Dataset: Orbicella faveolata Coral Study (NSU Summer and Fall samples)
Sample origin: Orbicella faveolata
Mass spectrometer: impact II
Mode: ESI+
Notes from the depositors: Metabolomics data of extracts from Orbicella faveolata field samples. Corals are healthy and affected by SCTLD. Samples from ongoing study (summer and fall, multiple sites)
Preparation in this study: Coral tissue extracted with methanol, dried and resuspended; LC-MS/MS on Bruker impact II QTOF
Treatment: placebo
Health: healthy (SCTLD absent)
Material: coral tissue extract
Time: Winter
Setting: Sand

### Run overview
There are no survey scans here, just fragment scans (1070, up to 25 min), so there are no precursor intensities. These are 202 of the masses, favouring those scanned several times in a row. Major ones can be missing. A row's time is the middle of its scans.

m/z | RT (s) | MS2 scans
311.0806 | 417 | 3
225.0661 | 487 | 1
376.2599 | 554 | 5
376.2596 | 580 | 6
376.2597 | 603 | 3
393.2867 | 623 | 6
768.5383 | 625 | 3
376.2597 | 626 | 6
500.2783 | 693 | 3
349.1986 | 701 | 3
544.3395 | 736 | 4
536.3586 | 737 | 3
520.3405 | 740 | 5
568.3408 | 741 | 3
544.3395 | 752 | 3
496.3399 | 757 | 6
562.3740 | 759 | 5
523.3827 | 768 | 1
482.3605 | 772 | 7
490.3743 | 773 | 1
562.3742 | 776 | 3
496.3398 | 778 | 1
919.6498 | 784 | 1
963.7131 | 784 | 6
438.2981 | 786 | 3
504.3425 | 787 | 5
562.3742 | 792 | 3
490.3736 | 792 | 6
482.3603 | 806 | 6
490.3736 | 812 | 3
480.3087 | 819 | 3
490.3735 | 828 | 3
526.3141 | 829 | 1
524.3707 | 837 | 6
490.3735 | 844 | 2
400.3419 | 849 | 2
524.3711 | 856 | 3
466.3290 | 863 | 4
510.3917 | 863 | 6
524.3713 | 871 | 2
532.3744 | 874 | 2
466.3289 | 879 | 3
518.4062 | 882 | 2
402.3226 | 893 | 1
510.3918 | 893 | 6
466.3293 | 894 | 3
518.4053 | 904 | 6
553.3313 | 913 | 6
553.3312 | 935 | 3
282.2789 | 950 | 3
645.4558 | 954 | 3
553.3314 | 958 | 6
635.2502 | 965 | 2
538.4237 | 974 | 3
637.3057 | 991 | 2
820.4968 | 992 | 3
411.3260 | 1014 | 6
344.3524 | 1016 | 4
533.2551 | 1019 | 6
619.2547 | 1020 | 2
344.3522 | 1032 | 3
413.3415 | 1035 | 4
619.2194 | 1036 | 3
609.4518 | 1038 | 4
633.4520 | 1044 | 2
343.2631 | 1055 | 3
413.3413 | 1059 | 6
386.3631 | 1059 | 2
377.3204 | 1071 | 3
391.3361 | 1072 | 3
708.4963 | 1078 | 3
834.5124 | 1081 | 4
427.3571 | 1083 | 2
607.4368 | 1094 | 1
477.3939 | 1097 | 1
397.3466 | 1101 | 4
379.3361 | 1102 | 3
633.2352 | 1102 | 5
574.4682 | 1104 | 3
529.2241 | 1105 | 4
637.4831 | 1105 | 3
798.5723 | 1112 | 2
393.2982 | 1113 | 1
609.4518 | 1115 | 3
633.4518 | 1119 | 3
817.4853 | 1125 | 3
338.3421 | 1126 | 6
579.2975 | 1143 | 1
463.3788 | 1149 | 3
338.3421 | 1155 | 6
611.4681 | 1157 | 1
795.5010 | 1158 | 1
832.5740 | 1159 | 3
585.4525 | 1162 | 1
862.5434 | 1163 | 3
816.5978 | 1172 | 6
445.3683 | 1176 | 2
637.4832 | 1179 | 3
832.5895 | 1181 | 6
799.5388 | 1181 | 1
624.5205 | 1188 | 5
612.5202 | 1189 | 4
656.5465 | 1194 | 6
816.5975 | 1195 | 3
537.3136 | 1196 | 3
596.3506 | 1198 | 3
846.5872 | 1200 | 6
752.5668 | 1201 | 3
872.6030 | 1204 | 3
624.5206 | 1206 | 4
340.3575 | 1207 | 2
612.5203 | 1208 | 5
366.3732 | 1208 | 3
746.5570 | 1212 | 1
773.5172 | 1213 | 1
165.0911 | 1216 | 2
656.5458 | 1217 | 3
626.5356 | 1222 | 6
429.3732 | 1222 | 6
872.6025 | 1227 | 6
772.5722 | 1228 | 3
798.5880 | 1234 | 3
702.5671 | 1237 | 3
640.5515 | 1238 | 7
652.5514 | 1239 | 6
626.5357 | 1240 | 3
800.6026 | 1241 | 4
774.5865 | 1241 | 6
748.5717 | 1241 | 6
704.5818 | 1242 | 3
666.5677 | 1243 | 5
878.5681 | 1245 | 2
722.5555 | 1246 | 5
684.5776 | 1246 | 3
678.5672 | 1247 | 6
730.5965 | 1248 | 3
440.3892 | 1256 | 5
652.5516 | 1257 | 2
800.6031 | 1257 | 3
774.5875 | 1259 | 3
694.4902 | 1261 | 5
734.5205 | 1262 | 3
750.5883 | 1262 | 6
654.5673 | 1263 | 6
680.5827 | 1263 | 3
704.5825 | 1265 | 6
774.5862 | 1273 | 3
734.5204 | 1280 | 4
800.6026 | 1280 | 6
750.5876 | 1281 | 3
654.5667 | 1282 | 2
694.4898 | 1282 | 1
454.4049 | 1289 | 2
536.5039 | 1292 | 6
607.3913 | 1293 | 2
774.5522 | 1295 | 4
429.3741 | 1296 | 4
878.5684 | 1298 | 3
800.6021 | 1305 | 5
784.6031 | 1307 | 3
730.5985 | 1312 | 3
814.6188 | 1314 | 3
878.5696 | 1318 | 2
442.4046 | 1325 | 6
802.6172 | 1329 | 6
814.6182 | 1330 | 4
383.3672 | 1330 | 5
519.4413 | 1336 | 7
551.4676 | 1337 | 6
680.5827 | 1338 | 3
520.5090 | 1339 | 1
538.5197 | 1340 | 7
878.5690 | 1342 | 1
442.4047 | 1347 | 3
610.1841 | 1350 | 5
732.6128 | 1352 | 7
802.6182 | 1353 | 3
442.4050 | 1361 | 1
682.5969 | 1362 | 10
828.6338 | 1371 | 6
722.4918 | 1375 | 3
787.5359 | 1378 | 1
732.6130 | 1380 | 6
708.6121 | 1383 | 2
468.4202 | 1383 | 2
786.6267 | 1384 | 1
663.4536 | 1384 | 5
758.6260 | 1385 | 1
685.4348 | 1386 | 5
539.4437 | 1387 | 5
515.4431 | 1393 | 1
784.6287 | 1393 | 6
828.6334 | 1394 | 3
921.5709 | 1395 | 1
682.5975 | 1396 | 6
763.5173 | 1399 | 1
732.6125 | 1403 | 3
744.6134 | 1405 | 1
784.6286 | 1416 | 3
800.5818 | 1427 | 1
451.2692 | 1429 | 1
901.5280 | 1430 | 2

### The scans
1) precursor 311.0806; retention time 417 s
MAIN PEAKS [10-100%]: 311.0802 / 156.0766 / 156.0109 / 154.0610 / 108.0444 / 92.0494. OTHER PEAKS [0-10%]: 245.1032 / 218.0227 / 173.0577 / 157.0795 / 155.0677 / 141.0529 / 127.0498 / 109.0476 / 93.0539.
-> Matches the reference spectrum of Sulfadimethoxine. Formula C12H14N4O4S, ion [M+H]+, structure COc1nc(NS(=O)(=O)c2ccc(N)cc2)cc(OC)n1. Ambiguous: Sulfadoxine (COc1ncnc(NS(=O)(=O)c2ccc(N)cc2)c1OC) fits too.
Peak formulas, by exact mass:
311.0802: precursor
245.1032: C12H13N4O2+ loss of H2O2S
218.0227: C6H8N3O4S+ loss of C6H7N
173.0577: C9H7N3O+•
156.0766: C6H10N3O2+
156.0109: C6H6NO2S+
154.0610: C6H8N3O2+
127.0498: C5H7N2O2+
108.0444: C6H6NO+
92.0494: C6H6N+

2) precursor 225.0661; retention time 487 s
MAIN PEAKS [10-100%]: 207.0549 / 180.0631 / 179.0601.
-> [M+H]+, C13H8N2O2, O=C(O)c1cccc2nc3ccccc3nc12, phenazine-1-carboxylic acid [level 2].
Peak formulas, by exact mass:
207.0549: C13H7N2O+ loss of H2O
179.0601: C12H7N2+ loss of CH2O2

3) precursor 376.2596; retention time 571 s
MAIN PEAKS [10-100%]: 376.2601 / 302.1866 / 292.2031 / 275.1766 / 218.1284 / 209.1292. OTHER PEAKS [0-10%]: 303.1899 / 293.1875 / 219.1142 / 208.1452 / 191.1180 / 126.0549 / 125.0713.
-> Likely CC(C)(C)C(=O)Nc1cc(NC(=O)C(C)(C)C)cc(NC(=O)C(C)(C)C)c1 (C21H33N3O3, [M+H]+). Confidence 0.71. Class: Benzene and substituted derivatives.
Chance of each structure for C21H33N3O3 [M+H]+:
0.71 CC(C)(C)C(=O)Nc1cc(NC(=O)C(C)(C)C)cc(NC(=O)C(C)(C)C)c1
0.29 something else
Peak formulas, by exact mass:
376.2601: precursor
302.1866: C17H24N3O2+ loss of C4H10O
293.1875: C19H23N3+•
292.2031: C18H28O3+•
218.1284: C12H16N3O+
209.1292: C11H17N2O2+
191.1180: C11H15N2O+
126.0549: C6H8NO2+
125.0713: C6H9N2O+

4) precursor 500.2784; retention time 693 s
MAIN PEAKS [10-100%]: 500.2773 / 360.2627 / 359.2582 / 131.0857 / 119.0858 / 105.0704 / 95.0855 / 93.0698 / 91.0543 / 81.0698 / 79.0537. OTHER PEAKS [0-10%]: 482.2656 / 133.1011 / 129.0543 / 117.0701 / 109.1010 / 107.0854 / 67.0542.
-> Lipid: LPE 20:5 (C25H42NO7P, [M+H]+).
Peak formulas, by exact mass:
500.2773: precursor
482.2656: C25H41NO6P+ loss of H2O
359.2582: C23H35O3+
133.1011: C10H13+
131.0857: C10H11+
129.0543: C6H9O3+
119.0858: C9H11+
117.0701: C9H9+
109.1010: C8H13+
107.0854: C8H11+
105.0704: C8H9+
95.0855: C7H11+
93.0698: C7H9+
91.0543: C7H7+
81.0698: C6H9+
79.0537: C6H7+
67.0542: C5H7+

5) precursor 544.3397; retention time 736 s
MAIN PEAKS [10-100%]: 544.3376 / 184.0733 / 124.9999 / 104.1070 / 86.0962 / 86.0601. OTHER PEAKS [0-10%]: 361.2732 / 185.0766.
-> Level 3: LPC 20:4 | C28H50NO7P | [M+H]+.
Peak formulas, by exact mass:
544.3376: precursor
361.2732: C23H37O3+
184.0733: C5H15NO4P+
124.9999: C2H6O4P+
104.1070: C5H14NO+
86.0962: C5H12N+
86.0601: C4H8NO+

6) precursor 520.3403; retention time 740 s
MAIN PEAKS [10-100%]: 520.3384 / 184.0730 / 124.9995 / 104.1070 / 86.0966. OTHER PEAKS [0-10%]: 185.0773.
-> Lipid: LPC 18:2 (C26H50NO7P, [M+H]+).
Peak formulas, by exact mass:
520.3384: precursor
184.0730: C5H15NO4P+
124.9995: C2H6O4P+
104.1070: C5H14NO+
86.0966: C5H12N+

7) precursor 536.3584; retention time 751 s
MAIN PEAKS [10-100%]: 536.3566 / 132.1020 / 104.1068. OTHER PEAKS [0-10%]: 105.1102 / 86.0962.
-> Likely LDGCC 20:5, CCC=CCC=CCC=CCC=CCC=CCCCC(=O)OCC(O)COC(OCC[N+](C)(C)C)C(=O)[O-] or a close isomer (C30H49NO7, [M+H]+). A better scan would help confirm this. Confidence 0.73.
Peak formulas, by exact mass:
536.3566: precursor
132.1020: C6H14NO2+
104.1068: C5H14NO+
86.0962: C5H12N+

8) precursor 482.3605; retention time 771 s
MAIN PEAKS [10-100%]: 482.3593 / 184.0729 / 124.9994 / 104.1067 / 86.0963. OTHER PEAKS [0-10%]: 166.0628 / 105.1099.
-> Lipid LPC O-16:0 (C24H52NO6P, [M+H]+), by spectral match. Belongs to ether lysophosphatidylcholine.
Peak formulas, by exact mass:
482.3593: precursor
184.0729: C5H15NO4P+
166.0628: C5H13NO3P+
124.9994: C2H6O4P+
104.1067: C5H14NO+
86.0963: C5H12N+

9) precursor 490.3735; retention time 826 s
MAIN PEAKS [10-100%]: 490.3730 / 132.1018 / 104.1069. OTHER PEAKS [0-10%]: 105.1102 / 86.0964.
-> Likely LDGCC 16:0, CCCCCCCCCCCCCCCC(=O)OCC(O)COC(OCC[N+](C)(C)C)C(=O)[O-] or a close isomer (C26H51NO7, [M+H]+). Confidence 0.84.
Peak formulas, by exact mass:
490.3730: precursor
132.1018: C6H14NO2+
104.1069: C5H14NO+
86.0964: C5H12N+

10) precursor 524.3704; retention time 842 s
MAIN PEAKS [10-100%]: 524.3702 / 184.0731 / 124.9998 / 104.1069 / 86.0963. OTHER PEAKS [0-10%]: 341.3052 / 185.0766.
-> Level 3: LPC 18:0 | C26H54NO7P | [M+H]+.
Peak formulas, by exact mass:
524.3702: precursor
341.3052: C21H41O3+
184.0731: C5H15NO4P+
124.9998: C2H6O4P+
104.1069: C5H14NO+
86.0963: C5H12N+

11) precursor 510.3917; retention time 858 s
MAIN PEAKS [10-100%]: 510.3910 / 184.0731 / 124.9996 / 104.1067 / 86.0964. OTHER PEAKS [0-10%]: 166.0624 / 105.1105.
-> Lipid LPC O-18:0 (C26H56NO6P, [M+H]+), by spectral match. Belongs to ether lysophosphatidylcholine.
Peak formulas, by exact mass:
510.3910: precursor
184.0731: C5H15NO4P+
166.0624: C5H13NO3P+
124.9996: C2H6O4P+
104.1067: C5H14NO+
86.0964: C5H12N+

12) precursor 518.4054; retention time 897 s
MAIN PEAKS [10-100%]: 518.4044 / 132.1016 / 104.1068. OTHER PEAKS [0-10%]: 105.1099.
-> Tentatively LDGCC 18:0, CCCCCCCCCCCCCCCCCC(=O)OCC(O)COC(OCC[N+](C)(C)C)C(=O)[O-] or a related isomer (C28H55NO7, [M+H]+). Confidence 0.63.
Peak formulas, by exact mass:
518.4044: precursor
132.1016: C6H14NO2+
104.1068: C5H14NO+

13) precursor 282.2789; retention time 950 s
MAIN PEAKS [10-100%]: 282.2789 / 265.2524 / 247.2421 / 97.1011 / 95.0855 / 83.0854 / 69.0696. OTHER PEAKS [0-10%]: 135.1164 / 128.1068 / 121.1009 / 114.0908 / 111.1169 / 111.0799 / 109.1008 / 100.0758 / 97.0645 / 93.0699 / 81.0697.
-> [M+H]+ of FA 18:1 amide, C18H35NO; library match, given at the level the spectrum supports.
Peak formulas, by exact mass:
282.2789: precursor
265.2524: C18H33O+ loss of NH3
247.2421: C18H31+ loss of H2O + NH3
135.1164: C10H15+
128.1068: C7H14NO+
121.1009: C9H13+
114.0908: C6H12NO+
111.1169: C8H15+
111.0799: C7H11O+
109.1008: C8H13+
100.0758: C5H10NO+
97.1011: C7H13+
97.0645: C6H9O+
95.0855: C7H11+
93.0699: C7H9+
83.0854: C6H11+
81.0697: C6H9+

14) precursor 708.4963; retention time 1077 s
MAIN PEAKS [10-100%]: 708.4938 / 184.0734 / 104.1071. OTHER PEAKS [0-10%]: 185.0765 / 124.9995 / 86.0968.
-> Level 3: PC O-32:6 | C40H70NO7P | [M+H]+.
Peak formulas, by exact mass:
708.4938: precursor
184.0734: C5H15NO4P+
124.9995: C2H6O4P+
104.1071: C5H14NO+
86.0968: C5H12N+

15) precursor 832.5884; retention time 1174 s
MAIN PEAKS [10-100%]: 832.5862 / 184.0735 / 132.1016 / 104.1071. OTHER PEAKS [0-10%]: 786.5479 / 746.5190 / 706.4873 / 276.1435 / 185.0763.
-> phosphatidylcholine; PC 40:7; C48H82NO8P; [M+H]+.
Peak formulas, by exact mass:
832.5862: precursor
184.0735: C5H15NO4P+
132.1016: C6H14NO2+
104.1071: C5H14NO+

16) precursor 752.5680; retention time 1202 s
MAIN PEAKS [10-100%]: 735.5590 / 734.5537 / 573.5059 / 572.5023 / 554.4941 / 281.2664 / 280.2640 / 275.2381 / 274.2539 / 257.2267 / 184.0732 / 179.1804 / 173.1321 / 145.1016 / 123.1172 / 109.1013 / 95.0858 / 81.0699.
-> A weak lead: HexCer 37:4;O3, C43H77NO9, [M+H]+. Confidence 0.69.
Peak formulas, by exact mass:
734.5537: C43H76NO8+ loss of H2O
572.5023: C37H66NO3+
554.4941: C37H64NO2+
280.2640: C18H34NO+
257.2267: C19H29+
173.1321: C13H17+
145.1016: C11H13+
123.1172: C9H15+
109.1013: C8H13+
95.0858: C7H11+
81.0699: C6H9+

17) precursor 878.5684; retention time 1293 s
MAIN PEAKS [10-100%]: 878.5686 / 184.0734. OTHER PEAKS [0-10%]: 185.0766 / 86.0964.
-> Fragments are those of a phosphatidylcholine. Mass fits PC 44:12, C52H80NO8P, as [M+H]+.
Peak formulas, by exact mass:
878.5686: precursor
184.0734: C5H15NO4P+
86.0964: C5H12N+

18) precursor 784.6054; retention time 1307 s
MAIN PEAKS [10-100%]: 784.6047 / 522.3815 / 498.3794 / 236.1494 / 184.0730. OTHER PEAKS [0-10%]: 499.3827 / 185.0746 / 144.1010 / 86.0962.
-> Level 3: DGTS 38:6 | C48H81NO7 | [M+H]+.
Peak formulas, by exact mass:
784.6047: precursor
498.3794: C28H52NO6+
236.1494: C10H22NO5+
144.1010: C7H14NO2+

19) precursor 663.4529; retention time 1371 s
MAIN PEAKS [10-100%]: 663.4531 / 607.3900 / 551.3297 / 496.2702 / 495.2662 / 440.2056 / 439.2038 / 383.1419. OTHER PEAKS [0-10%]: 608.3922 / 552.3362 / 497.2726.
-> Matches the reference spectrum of Tris(2,4-di-tert-butylphenyl)phosphate. Formula C42H63O4P, ion [M+H]+, structure CC(C)(C)c1ccc(OP(=O)(Oc2ccc(C(C)(C)C)cc2C(C)(C)C)Oc2ccc(C(C)(C)C)cc2C(C)(C)C)c(C(C)(C)C)c1. (Organic acids and derivatives / Organic phosphoric acids and derivatives).
Peak formulas, by exact mass:
663.4531: precursor
607.3900: C38H56O4P+ loss of C4H8
551.3297: C34H48O4P+
495.2662: C30H40O4P+
439.2038: C26H32O4P+

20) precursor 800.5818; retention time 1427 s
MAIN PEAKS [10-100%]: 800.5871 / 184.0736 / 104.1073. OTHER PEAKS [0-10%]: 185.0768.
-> Probably PC 36:3;O, C44H82NO9P, as [M+H]+. Confidence 0.87.
Peak formulas, by exact mass:
800.5871: precursor
184.0736: C5H15NO4P+
104.1073: C5H14NO+

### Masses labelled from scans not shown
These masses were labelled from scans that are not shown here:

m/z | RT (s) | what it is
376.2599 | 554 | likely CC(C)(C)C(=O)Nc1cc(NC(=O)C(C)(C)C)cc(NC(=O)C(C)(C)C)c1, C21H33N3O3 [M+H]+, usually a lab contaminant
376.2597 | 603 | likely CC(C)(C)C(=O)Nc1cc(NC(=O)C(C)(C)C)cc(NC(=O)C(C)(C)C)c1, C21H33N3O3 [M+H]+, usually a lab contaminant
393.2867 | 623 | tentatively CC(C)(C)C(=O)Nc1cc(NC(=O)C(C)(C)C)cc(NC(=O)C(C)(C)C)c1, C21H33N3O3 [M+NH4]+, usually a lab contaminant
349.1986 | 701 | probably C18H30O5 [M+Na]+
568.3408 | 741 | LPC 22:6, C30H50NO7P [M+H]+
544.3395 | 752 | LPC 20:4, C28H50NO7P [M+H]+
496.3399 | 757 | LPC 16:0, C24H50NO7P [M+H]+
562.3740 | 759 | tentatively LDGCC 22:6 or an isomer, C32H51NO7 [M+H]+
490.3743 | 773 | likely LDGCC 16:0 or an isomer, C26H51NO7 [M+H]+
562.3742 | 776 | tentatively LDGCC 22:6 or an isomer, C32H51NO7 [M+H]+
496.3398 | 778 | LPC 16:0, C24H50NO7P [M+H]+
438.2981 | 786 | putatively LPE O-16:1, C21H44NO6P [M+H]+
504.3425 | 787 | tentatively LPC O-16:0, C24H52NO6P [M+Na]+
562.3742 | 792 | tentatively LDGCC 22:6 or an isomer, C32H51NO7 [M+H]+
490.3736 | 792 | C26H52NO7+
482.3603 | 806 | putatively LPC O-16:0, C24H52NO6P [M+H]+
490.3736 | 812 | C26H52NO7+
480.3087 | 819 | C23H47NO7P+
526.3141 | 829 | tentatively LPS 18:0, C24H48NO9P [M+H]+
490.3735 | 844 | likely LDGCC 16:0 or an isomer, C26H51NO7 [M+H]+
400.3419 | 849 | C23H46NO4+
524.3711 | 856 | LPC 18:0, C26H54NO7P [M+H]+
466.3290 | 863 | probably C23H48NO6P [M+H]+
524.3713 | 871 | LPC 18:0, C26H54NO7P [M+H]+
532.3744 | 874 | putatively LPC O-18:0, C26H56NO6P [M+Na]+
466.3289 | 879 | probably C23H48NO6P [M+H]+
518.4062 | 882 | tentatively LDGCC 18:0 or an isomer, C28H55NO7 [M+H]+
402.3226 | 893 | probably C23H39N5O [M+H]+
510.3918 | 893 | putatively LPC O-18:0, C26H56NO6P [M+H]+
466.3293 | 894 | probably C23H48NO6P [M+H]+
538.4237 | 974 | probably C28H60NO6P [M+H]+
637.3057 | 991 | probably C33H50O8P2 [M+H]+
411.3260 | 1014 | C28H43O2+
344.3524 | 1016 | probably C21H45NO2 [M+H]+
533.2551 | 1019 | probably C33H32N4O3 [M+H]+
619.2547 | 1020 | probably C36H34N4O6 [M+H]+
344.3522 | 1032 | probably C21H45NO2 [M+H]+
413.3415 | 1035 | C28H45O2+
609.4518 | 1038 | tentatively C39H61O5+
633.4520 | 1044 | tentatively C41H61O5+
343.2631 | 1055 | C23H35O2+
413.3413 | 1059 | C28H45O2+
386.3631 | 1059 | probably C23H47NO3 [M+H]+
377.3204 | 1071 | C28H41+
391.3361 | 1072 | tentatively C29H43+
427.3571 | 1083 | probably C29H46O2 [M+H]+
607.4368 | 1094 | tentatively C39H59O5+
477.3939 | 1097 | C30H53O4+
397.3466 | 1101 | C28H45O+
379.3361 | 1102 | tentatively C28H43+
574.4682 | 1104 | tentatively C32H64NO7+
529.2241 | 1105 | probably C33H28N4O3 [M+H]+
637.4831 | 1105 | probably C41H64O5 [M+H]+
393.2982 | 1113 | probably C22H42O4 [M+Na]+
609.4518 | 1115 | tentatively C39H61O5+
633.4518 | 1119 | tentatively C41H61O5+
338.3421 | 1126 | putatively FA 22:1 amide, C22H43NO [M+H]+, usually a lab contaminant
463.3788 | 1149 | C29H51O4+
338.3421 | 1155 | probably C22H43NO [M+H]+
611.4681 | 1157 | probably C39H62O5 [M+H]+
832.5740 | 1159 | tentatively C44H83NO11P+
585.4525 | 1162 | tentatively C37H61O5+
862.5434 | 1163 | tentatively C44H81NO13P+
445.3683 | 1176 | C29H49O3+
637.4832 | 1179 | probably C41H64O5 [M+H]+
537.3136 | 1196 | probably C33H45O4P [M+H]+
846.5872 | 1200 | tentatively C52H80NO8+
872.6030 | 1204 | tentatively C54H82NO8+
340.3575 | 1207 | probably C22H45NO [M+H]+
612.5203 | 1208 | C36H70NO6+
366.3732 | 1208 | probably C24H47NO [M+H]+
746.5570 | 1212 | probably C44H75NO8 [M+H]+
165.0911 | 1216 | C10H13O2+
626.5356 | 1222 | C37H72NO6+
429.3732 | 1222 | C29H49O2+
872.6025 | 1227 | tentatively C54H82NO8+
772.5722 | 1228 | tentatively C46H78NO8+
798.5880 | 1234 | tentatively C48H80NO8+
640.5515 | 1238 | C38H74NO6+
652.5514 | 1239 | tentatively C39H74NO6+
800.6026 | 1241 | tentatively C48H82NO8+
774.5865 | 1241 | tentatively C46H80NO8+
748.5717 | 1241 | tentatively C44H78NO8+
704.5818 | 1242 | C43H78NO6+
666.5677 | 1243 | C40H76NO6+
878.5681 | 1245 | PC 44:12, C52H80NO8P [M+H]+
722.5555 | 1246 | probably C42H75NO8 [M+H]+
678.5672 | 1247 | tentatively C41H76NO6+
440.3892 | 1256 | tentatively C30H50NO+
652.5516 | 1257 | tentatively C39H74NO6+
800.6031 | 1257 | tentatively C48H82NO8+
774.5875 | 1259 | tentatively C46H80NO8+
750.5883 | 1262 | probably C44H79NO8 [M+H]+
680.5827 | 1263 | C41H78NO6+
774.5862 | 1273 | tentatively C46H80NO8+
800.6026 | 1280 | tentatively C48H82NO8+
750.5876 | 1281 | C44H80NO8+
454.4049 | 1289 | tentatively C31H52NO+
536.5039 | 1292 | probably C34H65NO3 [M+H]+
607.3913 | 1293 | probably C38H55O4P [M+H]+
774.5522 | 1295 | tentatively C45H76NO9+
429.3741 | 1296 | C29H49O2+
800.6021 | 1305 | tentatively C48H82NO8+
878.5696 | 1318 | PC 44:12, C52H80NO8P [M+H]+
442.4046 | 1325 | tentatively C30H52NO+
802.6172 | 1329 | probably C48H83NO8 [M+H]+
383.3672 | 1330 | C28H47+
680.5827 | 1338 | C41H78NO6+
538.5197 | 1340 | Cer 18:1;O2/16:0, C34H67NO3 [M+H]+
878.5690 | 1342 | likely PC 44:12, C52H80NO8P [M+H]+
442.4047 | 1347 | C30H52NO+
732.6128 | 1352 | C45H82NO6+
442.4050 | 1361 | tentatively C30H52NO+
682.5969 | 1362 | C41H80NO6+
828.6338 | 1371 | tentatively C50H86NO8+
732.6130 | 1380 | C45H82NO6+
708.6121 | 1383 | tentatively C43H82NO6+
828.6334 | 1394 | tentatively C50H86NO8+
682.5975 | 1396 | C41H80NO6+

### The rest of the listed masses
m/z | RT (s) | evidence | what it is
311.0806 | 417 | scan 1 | putatively Sulfadimethoxine or an isomer, C12H14N4O4S [M+H]+, often an added standard
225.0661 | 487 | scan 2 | putatively phenazine-1-carboxylic acid, C13H8N2O2 [M+H]+
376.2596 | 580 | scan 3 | likely CC(C)(C)C(=O)Nc1cc(NC(=O)C(C)(C)C)cc(NC(=O)C(C)(C)C)c1, C21H33N3O3 [M+H]+, usually a lab contaminant
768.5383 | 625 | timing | probably [2M+NH4]+ of the molecule that gives 393.2867 (C21H33N3O3), usually a lab contaminant
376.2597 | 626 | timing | probably [M+H]+ of the molecule that gives 393.2867 (C21H33N3O3), usually a lab contaminant
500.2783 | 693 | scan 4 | LPE 20:5, C25H42NO7P [M+H]+
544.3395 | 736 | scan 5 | LPC 20:4, C28H50NO7P [M+H]+
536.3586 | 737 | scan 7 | likely LDGCC 20:5 or an isomer, C30H49NO7 [M+H]+
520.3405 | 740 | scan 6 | LPC 18:2, C26H50NO7P [M+H]+
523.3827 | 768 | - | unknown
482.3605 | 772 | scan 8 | putatively LPC O-16:0, C24H52NO6P [M+H]+
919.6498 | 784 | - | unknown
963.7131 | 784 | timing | probably [2M+H]+ of the molecule that gives 504.3425 (tentatively LPC O-16:0)
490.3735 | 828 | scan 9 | likely LDGCC 16:0 or an isomer, C26H51NO7 [M+H]+
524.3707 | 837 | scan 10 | LPC 18:0, C26H54NO7P [M+H]+
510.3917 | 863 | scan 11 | putatively LPC O-18:0, C26H56NO6P [M+H]+
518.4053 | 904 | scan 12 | tentatively LDGCC 18:0 or an isomer, C28H55NO7 [M+H]+
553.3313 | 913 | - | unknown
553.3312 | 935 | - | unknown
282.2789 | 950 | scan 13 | putatively FA 18:1 amide, C18H35NO [M+H]+, usually a lab contaminant
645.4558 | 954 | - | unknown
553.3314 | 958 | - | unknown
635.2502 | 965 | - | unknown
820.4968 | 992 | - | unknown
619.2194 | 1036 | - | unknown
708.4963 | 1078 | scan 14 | PC O-32:6, C40H70NO7P [M+H]+
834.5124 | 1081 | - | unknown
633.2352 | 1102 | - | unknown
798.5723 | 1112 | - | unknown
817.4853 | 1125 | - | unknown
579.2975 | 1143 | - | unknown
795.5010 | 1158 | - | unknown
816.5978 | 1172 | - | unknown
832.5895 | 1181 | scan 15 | PC 40:7, C48H82NO8P [M+H]+
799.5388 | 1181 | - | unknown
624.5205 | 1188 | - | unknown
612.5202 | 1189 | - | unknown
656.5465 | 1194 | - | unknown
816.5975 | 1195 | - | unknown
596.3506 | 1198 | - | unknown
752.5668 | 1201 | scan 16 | tentatively HexCer 37:4;O3, C43H77NO9 [M+H]+
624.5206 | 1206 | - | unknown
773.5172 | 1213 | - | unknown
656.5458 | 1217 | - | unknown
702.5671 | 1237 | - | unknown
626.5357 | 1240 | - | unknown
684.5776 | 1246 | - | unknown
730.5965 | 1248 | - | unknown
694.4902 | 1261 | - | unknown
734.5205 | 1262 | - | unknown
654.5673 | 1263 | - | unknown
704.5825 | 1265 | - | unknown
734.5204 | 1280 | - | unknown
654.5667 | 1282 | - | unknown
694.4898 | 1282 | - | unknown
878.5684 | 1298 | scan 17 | PC 44:12, C52H80NO8P [M+H]+
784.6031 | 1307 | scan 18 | DGTS 38:6, C48H81NO7 [M+H]+
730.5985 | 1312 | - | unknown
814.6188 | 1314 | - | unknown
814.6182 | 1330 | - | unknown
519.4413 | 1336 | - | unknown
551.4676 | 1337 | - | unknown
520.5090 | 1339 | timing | probably [M+H-H2O]+ of the molecule that gives 538.5197 (Cer 18:1;O2/16:0)
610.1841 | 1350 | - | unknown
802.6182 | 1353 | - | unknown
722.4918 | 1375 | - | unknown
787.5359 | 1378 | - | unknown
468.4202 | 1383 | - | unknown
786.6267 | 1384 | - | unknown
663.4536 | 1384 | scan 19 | putatively Tris(2,4-di-tert-butylphenyl)phosphate, C42H63O4P [M+H]+, usually a lab contaminant
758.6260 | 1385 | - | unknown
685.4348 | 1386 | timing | probably [M+Na]+ of the molecule that gives 663.4536 (putatively Tris(2,4-di-tert-butylphenyl)phosphate), usually a lab contaminant
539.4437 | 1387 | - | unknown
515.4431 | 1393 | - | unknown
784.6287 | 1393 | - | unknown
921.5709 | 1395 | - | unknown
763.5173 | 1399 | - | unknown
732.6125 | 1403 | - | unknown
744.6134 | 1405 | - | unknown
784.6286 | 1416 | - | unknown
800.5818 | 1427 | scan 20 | likely PC 36:3;O, C44H82NO9P [M+H]+
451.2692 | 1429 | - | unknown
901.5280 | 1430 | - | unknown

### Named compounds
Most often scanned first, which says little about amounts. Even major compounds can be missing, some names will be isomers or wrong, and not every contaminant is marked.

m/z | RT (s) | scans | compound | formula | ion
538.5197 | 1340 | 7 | Cer 18:1;O2/16:0 | C34H67NO3 | [M+H]+
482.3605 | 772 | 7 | putatively LPC O-16:0 | C24H52NO6P | [M+H]+
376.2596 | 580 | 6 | likely CC(C)(C)C(=O)Nc1cc(NC(=O)C(C)(C)C)cc(NC(=O)C(C)(C)C)c1, usually a lab contaminant | C21H33N3O3 | [M+H]+
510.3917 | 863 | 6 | putatively LPC O-18:0 | C26H56NO6P | [M+H]+
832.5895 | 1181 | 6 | PC 40:7 | C48H82NO8P | [M+H]+
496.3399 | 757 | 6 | LPC 16:0 | C24H50NO7P | [M+H]+
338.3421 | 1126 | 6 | putatively FA 22:1 amide, usually a lab contaminant | C22H43NO | [M+H]+
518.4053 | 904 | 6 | tentatively LDGCC 18:0 or an isomer | C28H55NO7 | [M+H]+
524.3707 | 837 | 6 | LPC 18:0 | C26H54NO7P | [M+H]+
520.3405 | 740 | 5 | LPC 18:2 | C26H50NO7P | [M+H]+
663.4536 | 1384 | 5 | putatively Tris(2,4-di-tert-butylphenyl)phosphate, usually a lab contaminant | C42H63O4P | [M+H]+
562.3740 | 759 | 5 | tentatively LDGCC 22:6 or an isomer | C32H51NO7 | [M+H]+
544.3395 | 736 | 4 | LPC 20:4 | C28H50NO7P | [M+H]+
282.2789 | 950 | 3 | putatively FA 18:1 amide, usually a lab contaminant | C18H35NO | [M+H]+
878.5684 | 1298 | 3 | PC 44:12 | C52H80NO8P | [M+H]+
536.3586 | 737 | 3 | likely LDGCC 20:5 or an isomer | C30H49NO7 | [M+H]+
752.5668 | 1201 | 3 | tentatively HexCer 37:4;O3 | C43H77NO9 | [M+H]+
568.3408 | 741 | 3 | LPC 22:6 | C30H50NO7P | [M+H]+
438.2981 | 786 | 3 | putatively LPE O-16:1 | C21H44NO6P | [M+H]+
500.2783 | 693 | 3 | LPE 20:5 | C25H42NO7P | [M+H]+
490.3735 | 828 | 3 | likely LDGCC 16:0 or an isomer | C26H51NO7 | [M+H]+
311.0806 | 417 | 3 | putatively Sulfadimethoxine or an isomer, often an added standard | C12H14N4O4S | [M+H]+
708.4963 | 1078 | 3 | PC O-32:6 | C40H70NO7P | [M+H]+
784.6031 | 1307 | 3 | DGTS 38:6 | C48H81NO7 | [M+H]+
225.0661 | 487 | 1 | putatively phenazine-1-carboxylic acid | C13H8N2O2 | [M+H]+
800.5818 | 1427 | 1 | likely PC 36:3;O | C44H82NO9P | [M+H]+
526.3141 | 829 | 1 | tentatively LPS 18:0 | C24H48NO9P | [M+H]+